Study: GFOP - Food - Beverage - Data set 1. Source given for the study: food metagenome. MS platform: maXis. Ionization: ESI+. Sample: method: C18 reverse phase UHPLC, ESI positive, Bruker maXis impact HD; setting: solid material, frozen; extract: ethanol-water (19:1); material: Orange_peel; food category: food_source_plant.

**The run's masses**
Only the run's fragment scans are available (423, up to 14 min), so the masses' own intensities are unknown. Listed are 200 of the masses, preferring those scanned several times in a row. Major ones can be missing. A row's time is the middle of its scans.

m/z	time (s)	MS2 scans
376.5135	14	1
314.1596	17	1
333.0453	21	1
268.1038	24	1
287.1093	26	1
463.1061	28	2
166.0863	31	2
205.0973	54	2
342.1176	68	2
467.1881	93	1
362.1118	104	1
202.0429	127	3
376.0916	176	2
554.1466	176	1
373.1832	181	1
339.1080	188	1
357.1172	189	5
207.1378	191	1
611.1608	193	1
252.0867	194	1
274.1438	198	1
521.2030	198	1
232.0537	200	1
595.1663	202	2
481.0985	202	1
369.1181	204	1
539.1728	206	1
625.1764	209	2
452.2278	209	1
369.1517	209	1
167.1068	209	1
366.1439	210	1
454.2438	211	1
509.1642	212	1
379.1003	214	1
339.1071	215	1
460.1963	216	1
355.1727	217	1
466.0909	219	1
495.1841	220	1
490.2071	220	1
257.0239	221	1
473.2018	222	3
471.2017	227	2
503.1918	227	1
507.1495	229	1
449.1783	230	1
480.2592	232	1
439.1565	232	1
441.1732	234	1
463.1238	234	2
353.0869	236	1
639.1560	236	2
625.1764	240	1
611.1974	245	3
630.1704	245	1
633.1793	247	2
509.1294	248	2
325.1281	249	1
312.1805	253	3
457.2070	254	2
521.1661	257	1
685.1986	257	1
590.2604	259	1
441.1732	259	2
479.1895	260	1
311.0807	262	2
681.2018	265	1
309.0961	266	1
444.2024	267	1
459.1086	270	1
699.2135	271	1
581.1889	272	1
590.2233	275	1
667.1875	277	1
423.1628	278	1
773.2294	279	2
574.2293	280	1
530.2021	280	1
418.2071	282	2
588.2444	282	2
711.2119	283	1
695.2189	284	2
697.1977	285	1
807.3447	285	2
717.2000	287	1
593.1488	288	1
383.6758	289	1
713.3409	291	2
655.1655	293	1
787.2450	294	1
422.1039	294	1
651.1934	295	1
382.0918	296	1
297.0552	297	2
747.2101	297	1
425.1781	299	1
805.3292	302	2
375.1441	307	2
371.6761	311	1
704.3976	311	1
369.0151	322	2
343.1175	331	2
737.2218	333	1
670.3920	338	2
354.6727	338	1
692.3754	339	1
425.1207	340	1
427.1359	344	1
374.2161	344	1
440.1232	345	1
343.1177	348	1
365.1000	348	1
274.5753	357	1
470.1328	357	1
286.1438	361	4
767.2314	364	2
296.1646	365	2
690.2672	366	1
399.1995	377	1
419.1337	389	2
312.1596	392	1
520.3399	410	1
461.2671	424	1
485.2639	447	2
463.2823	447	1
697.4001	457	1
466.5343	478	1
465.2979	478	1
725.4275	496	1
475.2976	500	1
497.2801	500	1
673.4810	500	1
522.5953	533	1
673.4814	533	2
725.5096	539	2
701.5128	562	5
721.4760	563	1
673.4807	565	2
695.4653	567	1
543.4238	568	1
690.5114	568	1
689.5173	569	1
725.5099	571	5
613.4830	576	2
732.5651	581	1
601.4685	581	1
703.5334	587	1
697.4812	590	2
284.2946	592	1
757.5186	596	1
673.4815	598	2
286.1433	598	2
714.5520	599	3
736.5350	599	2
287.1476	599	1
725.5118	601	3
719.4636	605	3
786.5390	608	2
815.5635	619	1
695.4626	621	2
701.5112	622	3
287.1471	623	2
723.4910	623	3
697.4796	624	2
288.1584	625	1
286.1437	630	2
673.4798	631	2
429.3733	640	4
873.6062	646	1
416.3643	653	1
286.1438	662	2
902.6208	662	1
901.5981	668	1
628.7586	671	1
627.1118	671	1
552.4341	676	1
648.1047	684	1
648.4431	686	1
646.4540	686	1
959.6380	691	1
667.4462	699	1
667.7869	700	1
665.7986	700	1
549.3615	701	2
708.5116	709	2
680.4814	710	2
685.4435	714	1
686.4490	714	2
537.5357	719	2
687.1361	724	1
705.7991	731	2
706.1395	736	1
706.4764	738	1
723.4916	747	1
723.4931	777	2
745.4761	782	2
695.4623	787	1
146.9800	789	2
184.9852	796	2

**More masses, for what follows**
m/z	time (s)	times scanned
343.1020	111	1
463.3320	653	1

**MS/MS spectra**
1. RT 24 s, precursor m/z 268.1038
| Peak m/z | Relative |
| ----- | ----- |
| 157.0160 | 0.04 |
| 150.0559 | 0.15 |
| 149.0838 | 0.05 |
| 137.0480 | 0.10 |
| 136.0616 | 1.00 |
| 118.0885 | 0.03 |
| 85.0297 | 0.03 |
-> Likely Adenosine, Nc1ncnc2c1ncn2C1OC(CO)C(O)C1O (C10H13N5O4, [M+H]+).
Peaks:
150.0559: C8H8NO2+ loss of C2H6N4O2
137.0480: C7H7NO2+•
136.0616: C5H6N5+ protonated adenine
Possible structures for C10H13N5O4 [M+H]+ (probability):
Adenosine, Nc1ncnc2c1ncn2C1OC(CO)C(O)C1O: 0.74
something else: 0.26

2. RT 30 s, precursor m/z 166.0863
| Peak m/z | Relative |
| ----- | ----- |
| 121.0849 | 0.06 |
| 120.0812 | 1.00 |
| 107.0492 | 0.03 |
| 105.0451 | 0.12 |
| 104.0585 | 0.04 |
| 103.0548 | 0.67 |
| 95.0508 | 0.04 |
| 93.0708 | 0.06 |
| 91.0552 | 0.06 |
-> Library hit: Phenylalanine; C9H11NO2; [M+H]+; NC(Cc1ccccc1)C(=O)O.
Peaks:
120.0812: C8H10N+ phenylalanine immonium
103.0548: C8H7+ loss of CH5NO2
93.0708: C7H9+ from *Cc1ccccc1
91.0552: C7H7+ benzyl/tropylium

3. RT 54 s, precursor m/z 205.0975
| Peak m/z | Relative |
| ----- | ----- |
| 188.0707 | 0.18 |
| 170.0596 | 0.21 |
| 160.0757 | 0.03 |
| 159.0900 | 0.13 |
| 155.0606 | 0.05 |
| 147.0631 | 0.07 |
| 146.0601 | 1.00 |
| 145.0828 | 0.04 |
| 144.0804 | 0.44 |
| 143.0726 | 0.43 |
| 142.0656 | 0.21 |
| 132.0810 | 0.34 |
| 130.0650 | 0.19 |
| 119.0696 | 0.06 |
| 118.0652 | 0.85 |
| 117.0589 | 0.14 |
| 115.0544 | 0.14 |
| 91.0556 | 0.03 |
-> [M+H]+, C11H12N2O2, NC(Cc1c[nH]c2ccccc12)C(=O)O, Tryptophan [level 2].
Peaks:
188.0707: C11H10NO2+ loss of NH3
170.0596: C11H8NO+ loss of H2O + NH3
146.0601: C9H8NO+ loss of C2H5NO
144.0804: C10H10N+ loss of CH3NO2
143.0726: C10H9N+•
142.0656: C10H8N+ loss of CH5NO2
132.0810: C9H10N+ from *Cc1c[nH]c2ccccc12
130.0650: C9H8N+ indolylmethyl (quinolinium)
118.0652: C8H8N+ from *c1c[nH]c2ccccc12
115.0544: C9H7+ loss of C2H6N2O2

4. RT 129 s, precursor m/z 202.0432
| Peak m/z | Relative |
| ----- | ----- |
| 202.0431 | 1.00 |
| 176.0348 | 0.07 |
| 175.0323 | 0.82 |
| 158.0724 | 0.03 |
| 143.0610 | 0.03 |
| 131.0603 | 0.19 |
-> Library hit: Thiabendazole; C10H7N3S; [M+H]+; c1ccc2[nH]c(-c3cscn3)nc2c1.
Peaks:
202.0431: precursor
175.0323: C9H7N2S+ loss of HCN
143.0610: C9H7N2+ loss of CHNS
131.0603: C8H7N2+ loss of C2HNS

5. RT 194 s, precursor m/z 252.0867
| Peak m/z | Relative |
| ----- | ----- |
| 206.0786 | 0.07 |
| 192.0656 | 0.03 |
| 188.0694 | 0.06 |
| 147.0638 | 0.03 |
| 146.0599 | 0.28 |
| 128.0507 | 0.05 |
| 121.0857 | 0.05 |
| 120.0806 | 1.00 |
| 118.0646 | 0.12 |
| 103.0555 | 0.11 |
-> Tentatively n-carboxyacetyl-d-phenylalanine, O=C(O)CC(=O)NC(Cc1ccccc1)C(=O)O (C12H13NO5, [M+H]+).
Peaks:
146.0599: C9H8NO+ loss of C3H6O4
120.0806: C8H10N+ loss of C4H4O5
118.0646: C8H8N+ loss of C4H6O5
Possible structures for C12H13NO5 [M+H]+ (probability):
n-carboxyacetyl-d-phenylalanine, O=C(O)CC(=O)NC(Cc1ccccc1)C(=O)O: 0.52
something else: 0.48

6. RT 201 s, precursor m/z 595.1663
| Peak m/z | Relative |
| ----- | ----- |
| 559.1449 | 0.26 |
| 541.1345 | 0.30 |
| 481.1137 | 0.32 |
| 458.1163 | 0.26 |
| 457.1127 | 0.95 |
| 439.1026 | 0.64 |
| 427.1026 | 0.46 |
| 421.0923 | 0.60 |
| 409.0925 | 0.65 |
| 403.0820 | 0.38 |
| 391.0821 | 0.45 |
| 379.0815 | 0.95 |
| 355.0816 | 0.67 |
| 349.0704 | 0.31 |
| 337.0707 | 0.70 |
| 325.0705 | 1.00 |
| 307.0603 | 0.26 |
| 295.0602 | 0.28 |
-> [M+H]+, C27H30O15, C1(O)C(CO)OC(c2c(O)c(C3OC(CO)C(O)C(O)C3O)c3oc(-c4ccc(O)cc4)cc(=O)c3c2O)C(O)C1O, Vicenin 2 [level 2] The isomer 5,7-dihydroxy-3-(4-hydroxyphenyl)-6,8-bis[3,4,5-trihydroxy-6-(hydroxymethyl)oxan-2-yl]chromen-4-one (O=c1c(-c2ccc(O)cc2)coc2c(C3OC(CO)C(O)C(O)C3O)c(O)c(C3OC(CO)C(O)C(O)C3O)c(O)c12) fits about as well.
Peaks:
559.1449: C27H27O13+ loss of 2 H2O
541.1345: C27H25O12+ loss of 3 H2O
481.1137: C25H21O10+
457.1127: C23H21O10+ loss of C4H10O5
427.1026: C22H19O9+ loss of C5H12O6
355.0816: C19H15O7+
337.0707: C19H13O6+
325.0705: C18H13O6+
307.0603: C18H11O5+
295.0602: C17H11O5+

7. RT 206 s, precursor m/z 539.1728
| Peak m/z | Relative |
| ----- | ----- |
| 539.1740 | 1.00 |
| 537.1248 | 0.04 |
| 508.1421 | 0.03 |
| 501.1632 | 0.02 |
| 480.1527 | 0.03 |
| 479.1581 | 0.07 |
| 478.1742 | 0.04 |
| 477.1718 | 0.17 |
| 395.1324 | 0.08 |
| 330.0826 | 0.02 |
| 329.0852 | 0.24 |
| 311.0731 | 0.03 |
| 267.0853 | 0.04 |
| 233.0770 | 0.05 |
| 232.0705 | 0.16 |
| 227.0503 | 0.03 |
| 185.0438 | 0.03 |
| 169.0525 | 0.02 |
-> [M+Na]+ of C23H32O13; a weak lead is COc1cc(C=CCO)cc(OC)c1OC1OC(COC(=O)CC(C)(O)CC(=O)O)C(O)C(O)C1O or something close to it.
Peaks:
539.1740: precursor
477.1718: C22H30NaO10+ loss of CH2O3
329.0852: C12H18NaO9+
311.0731: C12H16NaO8+
267.0853: C13H15O6+
232.0705: C11H13NaO4+•
185.0438: C8H9O5+

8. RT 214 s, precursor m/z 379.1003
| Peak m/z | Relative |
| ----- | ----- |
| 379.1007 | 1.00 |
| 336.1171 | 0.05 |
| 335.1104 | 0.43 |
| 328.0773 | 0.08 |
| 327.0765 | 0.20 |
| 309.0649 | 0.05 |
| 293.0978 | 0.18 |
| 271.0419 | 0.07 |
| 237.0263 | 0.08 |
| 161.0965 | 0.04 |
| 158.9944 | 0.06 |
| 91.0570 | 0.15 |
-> [M+Na]+ of C16H20O9; a weak lead is O=C(O)CC(=O)OCC1OC(OCc2ccccc2)C(O)C(O)C1O or something close to it.

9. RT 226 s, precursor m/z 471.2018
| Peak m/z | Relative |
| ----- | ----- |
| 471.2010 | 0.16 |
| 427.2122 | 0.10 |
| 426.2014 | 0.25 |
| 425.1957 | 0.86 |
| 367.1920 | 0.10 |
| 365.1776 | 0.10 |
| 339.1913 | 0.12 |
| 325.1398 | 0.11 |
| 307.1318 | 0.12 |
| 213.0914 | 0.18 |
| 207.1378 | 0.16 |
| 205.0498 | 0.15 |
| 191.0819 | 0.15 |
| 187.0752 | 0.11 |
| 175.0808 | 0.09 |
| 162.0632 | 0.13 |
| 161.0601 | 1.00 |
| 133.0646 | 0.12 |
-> Formula C26H30O8, ion [M+H]+. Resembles Limonin (CC1(C)OC2CC(=O)OCC23C1CC(=O)C1(C)C3CCC2(C)C(c3ccoc3)OC(=O)C3OC321) but not peak for peak; possibly an isomer.
Peaks:
471.2010: precursor
427.2122: C25H31O6+ loss of CO2
425.1957: C25H29O6+ loss of CH2O2
367.1920: C23H27O4+ loss of C3H4O4
213.0914: C14H13O2+
205.0498: C11H9O4+
187.0752: C12H11O2+
161.0601: C10H9O2+
133.0646: C9H9O+

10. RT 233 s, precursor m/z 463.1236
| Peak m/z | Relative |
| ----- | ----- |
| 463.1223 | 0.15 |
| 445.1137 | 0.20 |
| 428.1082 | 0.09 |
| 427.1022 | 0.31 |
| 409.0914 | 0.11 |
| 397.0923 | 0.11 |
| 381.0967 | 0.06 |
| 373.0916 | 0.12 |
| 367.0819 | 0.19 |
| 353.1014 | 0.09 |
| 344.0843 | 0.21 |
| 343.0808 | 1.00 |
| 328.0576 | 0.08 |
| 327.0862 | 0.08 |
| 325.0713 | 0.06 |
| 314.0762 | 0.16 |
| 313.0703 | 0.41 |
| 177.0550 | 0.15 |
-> Formula C22H22O11, ion [M+H]+. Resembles Scoparin (COc1cc(-c2cc(=O)c3c(O)cc(O)c(C4OC(CO)C(O)C(O)C4O)c3o2)ccc1O) but not peak for peak; possibly an isomer. The spectrum does not separate it from Isoscoparin (COc1cc(-c2cc(=O)c3c(O)c(C4OC(CO)C(O)C(O)C4O)c(O)cc3o2)ccc1O).
Peaks:
463.1223: precursor
445.1137: C22H21O10+ loss of H2O
427.1022: C22H19O9+ loss of 2 H2O
409.0914: C22H17O8+ loss of 3 H2O
397.0923: C21H17O8+
373.0916: C19H17O8+ loss of C3H6O3
367.0819: C20H15O7+
353.1014: C20H17O6+ loss of C2H6O5
343.0808: C18H15O7+ loss of C4H8O4
325.0713: C18H13O6+ loss of C4H10O5
313.0703: C17H13O6+ loss of C5H10O5

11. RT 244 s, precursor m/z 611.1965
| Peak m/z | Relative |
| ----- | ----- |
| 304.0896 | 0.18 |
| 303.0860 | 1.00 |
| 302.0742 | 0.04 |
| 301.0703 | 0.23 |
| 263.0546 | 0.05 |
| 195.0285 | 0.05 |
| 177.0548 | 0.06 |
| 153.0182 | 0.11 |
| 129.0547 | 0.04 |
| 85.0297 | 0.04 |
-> [M+H]+ of C28H34O15; a weak lead is Hesperidin, COc1ccc(C2CC(=O)c3c(O)cc(OC4OC(COC5OC(C)C(O)C(O)C5O)C(O)C(O)C4O)cc3O2)cc1O or something close to it.
Peaks:
303.0860: C16H15O6+
301.0703: C16H13O6+
263.0546: C13H11O6+
195.0285: C9H7O5+
177.0548: C10H9O3+
153.0182: C7H5O4+
129.0547: C6H9O3+

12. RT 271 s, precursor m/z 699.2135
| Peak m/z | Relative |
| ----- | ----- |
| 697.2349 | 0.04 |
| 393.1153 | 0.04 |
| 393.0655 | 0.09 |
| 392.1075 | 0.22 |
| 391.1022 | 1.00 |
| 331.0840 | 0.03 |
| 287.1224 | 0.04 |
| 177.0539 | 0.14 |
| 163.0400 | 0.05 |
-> [M+H]+ of C31H38O18; a weak lead is CC1OC(OCC2OC(Oc3c(-c4ccc(OCCO)c(O)c4)oc4cc(OCCO)cc(O)c4c3=O)C(O)C(O)C2O)C(O)C(O)C1O or something close to it. Likely class: Flavonoids.
Peaks:
393.0655: C14H17O13+
391.1022: C19H19O9+
177.0539: C10H9O3+
Possible structures for C31H38O18 [M+H]+ (probability):
CC1OC(OCC2OC(Oc3c(-c4ccc(OCCO)c(O)c4)oc4cc(OCCO)cc(O)c4c3=O)C(O)C(O)C2O)C(O)C(O)C1O: 0.38
CC1OC(OCC2OC(Oc3c(-c4ccc(O)c(OCCO)c4)oc4cc(OCCO)cc(O)c4c3=O)C(O)C(O)C2O)C(O)C(O)C1O: 0.15
CC1OC(OCC2OC(Oc3c(-c4ccc(OCCO)c(OCCO)c4)oc4cc(O)cc(O)c4c3=O)C(O)C(O)C2O)C(O)C(O)C1O: 0.12
CC1OC(OCC2OC(Oc3c(-c4ccc(O)c(OCCO)c4)oc4cc(O)cc(OCCO)c4c3=O)C(O)C(O)C2O)C(O)C(O)C1O: 0.07
CC1OC(OCC2OC(Oc3c(-c4ccc(O)c(O)c4)oc4cc(OCCO)cc(OCCO)c4c3=O)C(O)C(O)C2O)C(O)C(O)C1O: 0.07
something else: 0.21

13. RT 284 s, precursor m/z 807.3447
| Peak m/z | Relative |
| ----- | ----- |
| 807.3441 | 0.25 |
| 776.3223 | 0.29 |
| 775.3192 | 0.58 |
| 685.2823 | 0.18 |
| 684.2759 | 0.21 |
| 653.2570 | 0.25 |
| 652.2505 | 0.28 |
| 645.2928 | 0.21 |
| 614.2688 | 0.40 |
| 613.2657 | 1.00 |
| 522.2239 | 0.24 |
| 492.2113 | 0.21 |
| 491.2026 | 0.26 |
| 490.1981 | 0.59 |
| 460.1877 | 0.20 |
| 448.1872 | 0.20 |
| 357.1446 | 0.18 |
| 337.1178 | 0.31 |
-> [M+H]+ of C41H50N4O13; a weak lead is C=CC1=C(C)C(Cc2[nH]c(C3c4[nH]c(Cc5[nH]c(C=O)c(C)c5CCOC5OC(CO)C(O)C(O)C5O)c(C)c4C(=O)C3C(=O)OC)c(CCC(=O)O)c2C)NC1=O or something close to it.
Peaks:
807.3441: precursor
775.3192: C40H47N4O12+ loss of CH4O
685.2823: C34H43N3O12+•
684.2759: C34H42N3O12+ loss of C7H9NO
653.2570: C35H41O12+ loss of C6H10N4O
652.2505: C33H38N3O11+ loss of C8H13NO2
645.2928: C35H41N4O8+ loss of C6H10O5
522.2239: C28H32N3O7+
492.2113: C27H30N3O6+
490.1981: C27H28N3O6+
460.1877: C26H26N3O5+
448.1872: C25H26N3O5+
357.1446: C19H21N2O5+
337.1178: C19H17N2O4+

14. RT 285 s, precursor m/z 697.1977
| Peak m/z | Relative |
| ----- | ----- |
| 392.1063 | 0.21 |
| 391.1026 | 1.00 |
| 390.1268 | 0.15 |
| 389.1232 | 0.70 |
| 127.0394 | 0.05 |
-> [M+H]+ of C31H36O18; a weak lead is COc1cc(-c2oc3c(OC)c(O)c(OC)c(OC)c3c(=O)c2OC2OC(COC(=O)CC(C)(O)CC(=O)O)C(O)C(O)C2O)ccc1O or something close to it.
Peaks:
391.1026: C19H19O9+
389.1232: C20H21O8+
127.0394: C6H7O3+
Possible structures for C31H36O18 [M+H]+ (probability):
COc1cc(-c2oc3c(OC)c(O)c(OC)c(OC)c3c(=O)c2OC2OC(COC(=O)CC(C)(O)CC(=O)O)C(O)C(O)C2O)ccc1O: 0.17
something else: 0.83

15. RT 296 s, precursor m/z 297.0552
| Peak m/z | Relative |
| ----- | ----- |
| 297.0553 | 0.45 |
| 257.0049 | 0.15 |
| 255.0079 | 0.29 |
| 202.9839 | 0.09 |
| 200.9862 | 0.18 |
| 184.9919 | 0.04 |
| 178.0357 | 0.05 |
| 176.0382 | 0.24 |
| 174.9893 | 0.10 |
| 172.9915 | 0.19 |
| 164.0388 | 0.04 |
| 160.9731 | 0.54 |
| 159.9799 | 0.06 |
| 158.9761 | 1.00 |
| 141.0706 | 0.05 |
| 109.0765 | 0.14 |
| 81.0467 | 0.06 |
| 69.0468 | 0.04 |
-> Level 2: imazalil | C14H14Cl2N2O | [M+H]+ | C=CCOC(Cn1ccnc1)c1ccc(Cl)cc1Cl.
Peaks:
297.0553: precursor
255.0079: C11H9Cl2N2O+ loss of C3H6
200.9862: C9H7Cl2O+ loss of C5H8N2
184.9919: C9H7Cl2+ loss of C5H8N2O
176.0382: C11H9Cl+•
172.9915: C8H7Cl2+ loss of C6H8N2O
158.9761: C7H5Cl2+ loss of C7H10N2O
141.0706: C11H9+ loss of C3H6Cl2N2O
109.0765: C6H9N2+ loss of C8H6Cl2O

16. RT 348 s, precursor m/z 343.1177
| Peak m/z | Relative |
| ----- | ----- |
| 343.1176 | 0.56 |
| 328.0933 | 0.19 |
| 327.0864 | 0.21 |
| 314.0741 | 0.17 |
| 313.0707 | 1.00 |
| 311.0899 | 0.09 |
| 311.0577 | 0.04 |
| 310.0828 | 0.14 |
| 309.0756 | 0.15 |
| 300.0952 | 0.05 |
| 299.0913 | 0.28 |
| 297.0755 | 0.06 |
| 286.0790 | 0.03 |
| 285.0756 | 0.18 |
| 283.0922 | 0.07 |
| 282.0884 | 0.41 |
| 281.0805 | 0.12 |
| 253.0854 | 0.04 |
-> [M+H]+ of Scutellarein tetramethyl ether (C19H18O6); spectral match. COc1ccc(-c2cc(=O)c3c(OC)c(OC)c(OC)cc3o2)cc1.
Peaks:
343.1176: precursor
328.0933: C18H16O6+•
327.0864: C18H15O6+ loss of CH4
313.0707: C17H13O6+ loss of C2H6
310.0828: C18H14O5+•
309.0756: C18H13O5+
299.0913: C17H15O5+ loss of C2H4O
297.0755: C17H13O5+ loss of C2H6O
285.0756: C16H13O5+ loss of C3H6O
282.0884: C17H14O4+•
281.0805: C17H13O4+ loss of C2H6O2
253.0854: C16H13O3+ loss of C3H6O3

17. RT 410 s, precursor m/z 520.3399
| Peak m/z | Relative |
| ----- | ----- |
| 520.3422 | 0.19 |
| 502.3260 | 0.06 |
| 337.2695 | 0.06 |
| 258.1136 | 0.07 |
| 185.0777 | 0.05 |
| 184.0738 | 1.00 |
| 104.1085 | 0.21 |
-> LPC 18:2, C26H50NO7P, [M+H]+; lysophosphatidylcholine by its class-specific fragments.
Peaks:
520.3422: precursor
258.1136: C15H16NO3+
184.0738: C5H15NO4P+

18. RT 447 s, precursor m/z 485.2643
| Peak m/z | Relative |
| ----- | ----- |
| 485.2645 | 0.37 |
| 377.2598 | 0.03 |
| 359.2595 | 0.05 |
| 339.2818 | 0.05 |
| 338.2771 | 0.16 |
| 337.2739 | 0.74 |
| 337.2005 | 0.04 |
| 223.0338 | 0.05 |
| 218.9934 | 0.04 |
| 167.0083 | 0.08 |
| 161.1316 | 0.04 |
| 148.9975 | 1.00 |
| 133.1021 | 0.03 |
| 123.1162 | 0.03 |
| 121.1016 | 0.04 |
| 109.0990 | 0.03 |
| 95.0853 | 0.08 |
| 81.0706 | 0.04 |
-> [M+Na]+ of C23H43O7P; a weak lead is CCCCCC=CCC=CCCCCCCCC(=O)OCC(O)COP(=O)(O)OCC or something close to it.
Peaks:
485.2645: precursor
337.2739: C21H37O3+ loss of C2H6NaO4P
223.0338: C5H13NaO6P+
167.0083: C2H9NaO5P+
161.1316: C12H17+
148.9975: C2H7NaO4P+
121.1016: C9H13+
95.0853: C7H11+
Possible structures for C23H43O7P [M+Na]+ (probability):
CCCCCC=CCC=CCCCCCCCC(=O)OCC(O)COP(=O)(O)OCC: 0.35
CCCCCC=CCC=CCCCCCCCC(=O)OCC(O)COP(=O)(OC)OC (in silico): 0.07
something else: 0.58

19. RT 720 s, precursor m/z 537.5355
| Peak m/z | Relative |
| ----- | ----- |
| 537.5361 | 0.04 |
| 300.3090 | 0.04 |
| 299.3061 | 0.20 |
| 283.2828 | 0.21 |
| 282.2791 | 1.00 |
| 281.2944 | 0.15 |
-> [M+H]+ of C34H68N2O2; a weak lead is N-[2-(hexadecanoylamino)ethyl]hexadecanamide, CCCCCCCCCCCCCCCC(=O)NCCNC(=O)CCCCCCCCCCCCCCC or something close to it.
Peaks:
537.5361: precursor
299.3061: C18H39N2O+
282.2791: C18H36NO+
281.2944: C18H37N2+

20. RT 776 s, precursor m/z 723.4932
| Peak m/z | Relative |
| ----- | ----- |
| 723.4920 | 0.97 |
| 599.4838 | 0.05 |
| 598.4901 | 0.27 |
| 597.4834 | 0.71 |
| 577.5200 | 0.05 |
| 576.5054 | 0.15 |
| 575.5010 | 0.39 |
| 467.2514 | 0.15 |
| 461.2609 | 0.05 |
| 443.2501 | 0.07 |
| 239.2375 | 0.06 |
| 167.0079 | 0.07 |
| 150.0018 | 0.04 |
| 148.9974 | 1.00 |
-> [M+Na]+ of C39H73O8P; a weak lead is CCCCCC=CCC=CCCCCCCCC(=O)OCC(COP(=O)(O)OCC)OC(=O)CCCCCCCCCCCCCCC or something close to it. Likely class: Glycerophospholipids.
Peaks:
723.4920: precursor
577.5200: C37H69O4+ loss of C2H4NaO4P
575.5010: C35H68NaO4+ loss of C4H5O4P
239.2375: C16H31O+
167.0079: C2H9NaO5P+
148.9974: C2H7NaO4P+

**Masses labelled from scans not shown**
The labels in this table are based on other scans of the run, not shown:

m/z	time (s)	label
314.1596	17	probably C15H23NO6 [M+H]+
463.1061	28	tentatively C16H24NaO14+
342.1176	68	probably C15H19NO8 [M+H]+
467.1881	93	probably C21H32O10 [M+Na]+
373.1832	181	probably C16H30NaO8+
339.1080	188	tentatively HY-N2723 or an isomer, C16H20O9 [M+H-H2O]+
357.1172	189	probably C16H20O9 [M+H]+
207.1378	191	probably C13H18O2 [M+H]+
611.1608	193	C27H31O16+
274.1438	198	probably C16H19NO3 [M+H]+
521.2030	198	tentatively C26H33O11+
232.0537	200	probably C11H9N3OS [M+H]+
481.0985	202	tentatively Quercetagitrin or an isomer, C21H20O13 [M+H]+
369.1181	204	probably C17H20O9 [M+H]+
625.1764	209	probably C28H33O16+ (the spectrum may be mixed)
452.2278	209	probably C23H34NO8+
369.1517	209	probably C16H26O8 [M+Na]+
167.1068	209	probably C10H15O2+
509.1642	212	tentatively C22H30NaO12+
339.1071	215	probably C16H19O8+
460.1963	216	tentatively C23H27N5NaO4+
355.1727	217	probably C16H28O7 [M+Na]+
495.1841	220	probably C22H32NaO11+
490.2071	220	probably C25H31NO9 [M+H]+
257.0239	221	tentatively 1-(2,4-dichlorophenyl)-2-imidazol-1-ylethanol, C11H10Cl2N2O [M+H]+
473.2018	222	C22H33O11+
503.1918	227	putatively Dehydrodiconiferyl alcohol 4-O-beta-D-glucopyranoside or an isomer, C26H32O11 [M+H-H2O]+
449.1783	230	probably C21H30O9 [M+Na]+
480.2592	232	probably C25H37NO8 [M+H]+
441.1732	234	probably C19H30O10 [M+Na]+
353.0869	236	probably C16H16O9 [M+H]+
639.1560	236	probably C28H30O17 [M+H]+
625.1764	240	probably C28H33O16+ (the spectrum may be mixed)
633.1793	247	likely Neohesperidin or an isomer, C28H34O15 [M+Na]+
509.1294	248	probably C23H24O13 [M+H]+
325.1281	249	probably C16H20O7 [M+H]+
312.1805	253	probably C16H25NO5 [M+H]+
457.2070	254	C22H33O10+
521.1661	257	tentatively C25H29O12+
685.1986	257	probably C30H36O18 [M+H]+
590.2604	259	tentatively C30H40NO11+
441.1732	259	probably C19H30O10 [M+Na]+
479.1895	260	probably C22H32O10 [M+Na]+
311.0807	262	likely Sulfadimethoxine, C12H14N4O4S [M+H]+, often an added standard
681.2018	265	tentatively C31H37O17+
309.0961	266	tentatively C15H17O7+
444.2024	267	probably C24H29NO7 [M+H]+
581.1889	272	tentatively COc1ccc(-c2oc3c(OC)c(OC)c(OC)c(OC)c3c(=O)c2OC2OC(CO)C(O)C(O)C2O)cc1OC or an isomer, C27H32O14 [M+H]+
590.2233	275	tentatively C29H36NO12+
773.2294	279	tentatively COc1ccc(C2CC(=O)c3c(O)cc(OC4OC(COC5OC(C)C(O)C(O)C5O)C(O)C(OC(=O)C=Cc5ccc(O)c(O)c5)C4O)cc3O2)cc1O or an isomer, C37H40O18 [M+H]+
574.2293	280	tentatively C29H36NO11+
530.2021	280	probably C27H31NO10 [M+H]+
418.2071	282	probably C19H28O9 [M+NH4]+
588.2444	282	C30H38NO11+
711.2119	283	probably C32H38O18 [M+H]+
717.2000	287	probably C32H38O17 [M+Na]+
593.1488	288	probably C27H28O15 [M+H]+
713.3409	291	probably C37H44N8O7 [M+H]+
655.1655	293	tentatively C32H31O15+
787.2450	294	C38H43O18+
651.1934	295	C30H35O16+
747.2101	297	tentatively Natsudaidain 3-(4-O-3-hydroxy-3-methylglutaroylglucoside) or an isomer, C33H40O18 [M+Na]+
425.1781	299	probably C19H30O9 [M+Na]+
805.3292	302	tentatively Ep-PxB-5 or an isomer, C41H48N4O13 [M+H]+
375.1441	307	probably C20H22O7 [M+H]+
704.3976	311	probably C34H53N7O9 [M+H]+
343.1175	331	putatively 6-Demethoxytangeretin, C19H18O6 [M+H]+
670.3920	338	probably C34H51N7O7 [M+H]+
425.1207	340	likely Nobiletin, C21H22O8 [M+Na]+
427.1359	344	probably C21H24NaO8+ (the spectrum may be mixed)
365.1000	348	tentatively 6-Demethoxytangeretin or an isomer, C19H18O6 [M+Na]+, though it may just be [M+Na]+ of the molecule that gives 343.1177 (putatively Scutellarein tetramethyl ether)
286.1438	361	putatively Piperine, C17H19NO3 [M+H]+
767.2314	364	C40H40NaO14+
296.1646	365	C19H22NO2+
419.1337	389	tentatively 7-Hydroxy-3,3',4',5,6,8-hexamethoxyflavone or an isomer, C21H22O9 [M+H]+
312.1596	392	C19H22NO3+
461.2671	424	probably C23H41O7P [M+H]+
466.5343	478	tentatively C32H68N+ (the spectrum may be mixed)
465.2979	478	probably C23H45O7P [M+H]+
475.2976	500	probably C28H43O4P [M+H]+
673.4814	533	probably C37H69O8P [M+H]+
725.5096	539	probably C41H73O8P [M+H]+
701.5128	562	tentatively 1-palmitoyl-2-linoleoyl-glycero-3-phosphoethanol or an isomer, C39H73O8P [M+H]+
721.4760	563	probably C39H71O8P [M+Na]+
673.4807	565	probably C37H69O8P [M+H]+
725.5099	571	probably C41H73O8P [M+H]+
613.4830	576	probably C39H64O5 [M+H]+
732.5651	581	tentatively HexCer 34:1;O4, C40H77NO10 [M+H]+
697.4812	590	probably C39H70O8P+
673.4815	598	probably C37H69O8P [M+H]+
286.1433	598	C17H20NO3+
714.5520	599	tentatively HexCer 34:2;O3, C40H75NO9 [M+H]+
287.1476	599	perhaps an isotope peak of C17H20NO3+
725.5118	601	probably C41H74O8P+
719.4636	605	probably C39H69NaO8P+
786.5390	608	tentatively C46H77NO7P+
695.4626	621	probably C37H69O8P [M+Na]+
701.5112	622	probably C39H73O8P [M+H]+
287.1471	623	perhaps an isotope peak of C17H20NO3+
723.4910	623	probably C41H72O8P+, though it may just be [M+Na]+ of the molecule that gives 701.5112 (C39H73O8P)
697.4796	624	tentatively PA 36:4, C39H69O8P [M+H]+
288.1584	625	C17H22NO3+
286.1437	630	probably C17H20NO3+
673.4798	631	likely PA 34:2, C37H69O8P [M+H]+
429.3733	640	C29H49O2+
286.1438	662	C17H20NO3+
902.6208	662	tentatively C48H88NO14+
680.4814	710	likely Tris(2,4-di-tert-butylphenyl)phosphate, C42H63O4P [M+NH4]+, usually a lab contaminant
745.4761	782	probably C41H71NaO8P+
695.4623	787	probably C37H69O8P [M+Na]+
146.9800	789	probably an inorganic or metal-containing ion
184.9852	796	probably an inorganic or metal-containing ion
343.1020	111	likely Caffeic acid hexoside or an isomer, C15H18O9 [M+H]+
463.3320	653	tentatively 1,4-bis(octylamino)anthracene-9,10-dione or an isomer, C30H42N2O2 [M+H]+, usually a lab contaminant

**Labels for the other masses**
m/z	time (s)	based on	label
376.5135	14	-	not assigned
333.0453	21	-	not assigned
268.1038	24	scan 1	likely Adenosine, C10H13N5O4 [M+H]+
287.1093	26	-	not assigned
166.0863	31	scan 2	putatively Phenylalanine, C9H11NO2 [M+H]+
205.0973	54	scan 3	putatively Tryptophan, C11H12N2O2 [M+H]+
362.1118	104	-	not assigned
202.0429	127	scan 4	putatively Thiabendazole, C10H7N3S [M+H]+
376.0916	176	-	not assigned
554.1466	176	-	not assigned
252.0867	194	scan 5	tentatively n-carboxyacetyl-d-phenylalanine, C12H13NO5 [M+H]+
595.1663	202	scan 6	putatively Vicenin 2 or an isomer, C27H30O15 [M+H]+
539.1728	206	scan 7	tentatively COc1cc(C=CCO)cc(OC)c1OC1OC(COC(=O)CC(C)(O)CC(=O)O)C(O)C(O)C1O or an isomer, C23H32O13 [M+Na]+
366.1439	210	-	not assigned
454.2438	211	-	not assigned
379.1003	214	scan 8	tentatively O=C(O)CC(=O)OCC1OC(OCc2ccccc2)C(O)C(O)C1O or an isomer, C16H20O9 [M+Na]+
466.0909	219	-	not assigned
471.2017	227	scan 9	tentatively Limonin or an isomer, C26H30O8 [M+H]+
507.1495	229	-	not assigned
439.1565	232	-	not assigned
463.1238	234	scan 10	tentatively Scoparin or an isomer, C22H22O11 [M+H]+
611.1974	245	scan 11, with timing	tentatively Hesperidin or an isomer, C28H34O15 [M+H]+, though it may just be [M+H]+ of the molecule that gives 633.1793 (likely Neohesperidin or an isomer)
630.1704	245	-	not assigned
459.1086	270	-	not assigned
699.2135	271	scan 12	tentatively CC1OC(OCC2OC(Oc3c(-c4ccc(OCCO)c(O)c4)oc4cc(OCCO)cc(O)c4c3=O)C(O)C(O)C2O)C(O)C(O)C1O or an isomer, C31H38O18 [M+H]+
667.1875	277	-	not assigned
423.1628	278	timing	probably [M+Na]+ of the molecule that gives 418.2071 (C19H28O9)
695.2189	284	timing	probably [M+H]+ of the molecule that gives 717.2000 (C32H38O17)
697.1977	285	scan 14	tentatively COc1cc(-c2oc3c(OC)c(O)c(OC)c(OC)c3c(=O)c2OC2OC(COC(=O)CC(C)(O)CC(=O)O)C(O)C(O)C2O)ccc1O or an isomer, C31H36O18 [M+H]+
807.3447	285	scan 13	tentatively C=CC1=C(C)C(Cc2[nH]c(C3c4[nH]c(Cc5[nH]c(C=O)c(C)c5CCOC5OC(CO)C(O)C(O)C5O)c(C)c4C(=O)C3C(=O)OC)c(CCC(=O)O)c2C)NC1=O or an isomer, C41H50N4O13 [M+H]+
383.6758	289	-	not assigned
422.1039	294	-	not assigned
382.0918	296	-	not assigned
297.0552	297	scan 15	putatively imazalil, C14H14Cl2N2O [M+H]+
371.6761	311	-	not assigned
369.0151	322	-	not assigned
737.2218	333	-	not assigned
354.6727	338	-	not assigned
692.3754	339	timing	probably [M+Na]+ of the molecule that gives 670.3920 (C34H51N7O7)
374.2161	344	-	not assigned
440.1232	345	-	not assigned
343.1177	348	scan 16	putatively Scutellarein tetramethyl ether, C19H18O6 [M+H]+
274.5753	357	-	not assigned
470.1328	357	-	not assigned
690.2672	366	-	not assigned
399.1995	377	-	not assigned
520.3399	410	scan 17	LPC 18:2, C26H50NO7P [M+H]+
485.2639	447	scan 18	tentatively CCCCCC=CCC=CCCCCCCCC(=O)OCC(O)COP(=O)(O)OCC or an isomer, C23H43O7P [M+Na]+
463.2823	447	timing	probably [M+H]+ of the molecule that gives 485.2639 (tentatively CCCCCC=CCC=CCCCCCCCC(=O)OCC(O)COP(=O)(O)OCC or an isomer)
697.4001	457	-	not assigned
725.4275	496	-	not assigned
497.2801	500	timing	probably [M+Na]+ of the molecule that gives 475.2976 (C28H43O4P)
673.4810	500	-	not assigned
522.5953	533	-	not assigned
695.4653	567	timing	probably [M+Na]+ of the molecule that gives 673.4807 (C37H69O8P)
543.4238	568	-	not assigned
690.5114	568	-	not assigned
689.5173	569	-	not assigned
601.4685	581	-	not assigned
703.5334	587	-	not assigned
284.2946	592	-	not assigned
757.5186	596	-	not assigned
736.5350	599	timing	probably [M+Na]+ of the molecule that gives 714.5520 (tentatively HexCer 34:2;O3)
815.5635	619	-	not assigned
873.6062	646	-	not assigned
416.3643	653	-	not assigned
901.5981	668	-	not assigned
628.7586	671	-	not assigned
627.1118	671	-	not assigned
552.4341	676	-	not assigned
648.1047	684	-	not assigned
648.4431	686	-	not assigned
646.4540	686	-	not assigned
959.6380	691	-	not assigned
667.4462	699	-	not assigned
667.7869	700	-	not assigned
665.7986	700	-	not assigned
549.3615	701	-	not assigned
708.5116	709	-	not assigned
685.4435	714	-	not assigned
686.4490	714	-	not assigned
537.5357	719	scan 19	tentatively N-[2-(hexadecanoylamino)ethyl]hexadecanamide or an isomer, C34H68N2O2 [M+H]+, usually a lab contaminant
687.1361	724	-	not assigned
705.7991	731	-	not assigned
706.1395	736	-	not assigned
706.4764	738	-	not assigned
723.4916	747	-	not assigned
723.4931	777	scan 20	tentatively CCCCCC=CCC=CCCCCCCCC(=O)OCC(COP(=O)(O)OCC)OC(=O)CCCCCCCCCCCCCCC or an isomer, C39H73O8P [M+Na]+

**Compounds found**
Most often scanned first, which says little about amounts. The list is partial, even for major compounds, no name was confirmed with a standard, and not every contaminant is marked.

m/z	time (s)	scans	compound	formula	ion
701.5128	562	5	tentatively 1-palmitoyl-2-linoleoyl-glycero-3-phosphoethanol or an isomer	C39H73O8P	[M+H]+
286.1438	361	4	putatively Piperine	C17H19NO3	[M+H]+
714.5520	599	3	tentatively HexCer 34:2;O3	C40H75NO9	[M+H]+
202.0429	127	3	putatively Thiabendazole	C10H7N3S	[M+H]+
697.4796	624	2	tentatively PA 36:4	C39H69O8P	[M+H]+
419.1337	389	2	tentatively 7-Hydroxy-3,3',4',5,6,8-hexamethoxyflavone or an isomer	C21H22O9	[M+H]+
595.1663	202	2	putatively Vicenin 2 or an isomer	C27H30O15	[M+H]+
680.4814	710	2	likely Tris(2,4-di-tert-butylphenyl)phosphate, usually a lab contaminant	C42H63O4P	[M+NH4]+
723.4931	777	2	tentatively CCCCCC=CCC=CCCCCCCCC(=O)OCC(COP(=O)(O)OCC)OC(=O)CCCCCCCCCCCCCCC or an isomer	C39H73O8P	[M+Na]+
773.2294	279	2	tentatively COc1ccc(C2CC(=O)c3c(O)cc(OC4OC(COC5OC(C)C(O)C(O)C5O)C(O)C(OC(=O)C=Cc5ccc(O)c(O)c5)C4O)cc3O2)cc1O or an isomer	C37H40O18	[M+H]+
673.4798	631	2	likely PA 34:2	C37H69O8P	[M+H]+
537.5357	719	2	tentatively N-[2-(hexadecanoylamino)ethyl]hexadecanamide or an isomer, usually a lab contaminant	C34H68N2O2	[M+H]+
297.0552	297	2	putatively imazalil	C14H14Cl2N2O	[M+H]+
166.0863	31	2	putatively Phenylalanine	C9H11NO2	[M+H]+
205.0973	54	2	putatively Tryptophan	C11H12N2O2	[M+H]+
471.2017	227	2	tentatively Limonin or an isomer	C26H30O8	[M+H]+
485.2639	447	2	tentatively CCCCCC=CCC=CCCCCCCCC(=O)OCC(O)COP(=O)(O)OCC or an isomer	C23H43O7P	[M+Na]+
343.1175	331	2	putatively 6-Demethoxytangeretin	C19H18O6	[M+H]+
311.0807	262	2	likely Sulfadimethoxine, often an added standard	C12H14N4O4S	[M+H]+
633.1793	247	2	likely Neohesperidin or an isomer	C28H34O15	[M+Na]+
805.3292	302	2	tentatively Ep-PxB-5 or an isomer	C41H48N4O13	[M+H]+
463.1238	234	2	tentatively Scoparin or an isomer	C22H22O11	[M+H]+
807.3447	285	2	tentatively C=CC1=C(C)C(Cc2[nH]c(C3c4[nH]c(Cc5[nH]c(C=O)c(C)c5CCOC5OC(CO)C(O)C(O)C5O)c(C)c4C(=O)C3C(=O)OC)c(CCC(=O)O)c2C)NC1=O or an isomer	C41H50N4O13	[M+H]+
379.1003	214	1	tentatively O=C(O)CC(=O)OCC1OC(OCc2ccccc2)C(O)C(O)C1O or an isomer	C16H20O9	[M+Na]+
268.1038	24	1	likely Adenosine	C10H13N5O4	[M+H]+
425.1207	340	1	likely Nobiletin	C21H22O8	[M+Na]+
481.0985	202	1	tentatively Quercetagitrin or an isomer	C21H20O13	[M+H]+
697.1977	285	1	tentatively COc1cc(-c2oc3c(OC)c(O)c(OC)c(OC)c3c(=O)c2OC2OC(COC(=O)CC(C)(O)CC(=O)O)C(O)C(O)C2O)ccc1O or an isomer	C31H36O18	[M+H]+
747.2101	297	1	tentatively Natsudaidain 3-(4-O-3-hydroxy-3-methylglutaroylglucoside) or an isomer	C33H40O18	[M+Na]+
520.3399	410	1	LPC 18:2	C26H50NO7P	[M+H]+
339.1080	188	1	tentatively HY-N2723 or an isomer	C16H20O9	[M+H-H2O]+
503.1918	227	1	putatively Dehydrodiconiferyl alcohol 4-O-beta-D-glucopyranoside or an isomer	C26H32O11	[M+H-H2O]+
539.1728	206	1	tentatively COc1cc(C=CCO)cc(OC)c1OC1OC(COC(=O)CC(C)(O)CC(=O)O)C(O)C(O)C1O or an isomer	C23H32O13	[M+Na]+
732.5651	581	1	tentatively HexCer 34:1;O4	C40H77NO10	[M+H]+
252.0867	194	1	tentatively n-carboxyacetyl-d-phenylalanine	C12H13NO5	[M+H]+
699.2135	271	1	tentatively CC1OC(OCC2OC(Oc3c(-c4ccc(OCCO)c(O)c4)oc4cc(OCCO)cc(O)c4c3=O)C(O)C(O)C2O)C(O)C(O)C1O or an isomer	C31H38O18	[M+H]+
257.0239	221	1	tentatively 1-(2,4-dichlorophenyl)-2-imidazol-1-ylethanol	C11H10Cl2N2O	[M+H]+
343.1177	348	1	putatively Scutellarein tetramethyl ether	C19H18O6	[M+H]+
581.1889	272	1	tentatively COc1ccc(-c2oc3c(OC)c(OC)c(OC)c(OC)c3c(=O)c2OC2OC(CO)C(O)C(O)C2O)cc1OC or an isomer	C27H32O14	[M+H]+
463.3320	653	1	tentatively 1,4-bis(octylamino)anthracene-9,10-dione or an isomer, usually a lab contaminant	C30H42N2O2	[M+H]+
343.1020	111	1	likely Caffeic acid hexoside or an isomer	C15H18O9	[M+H]+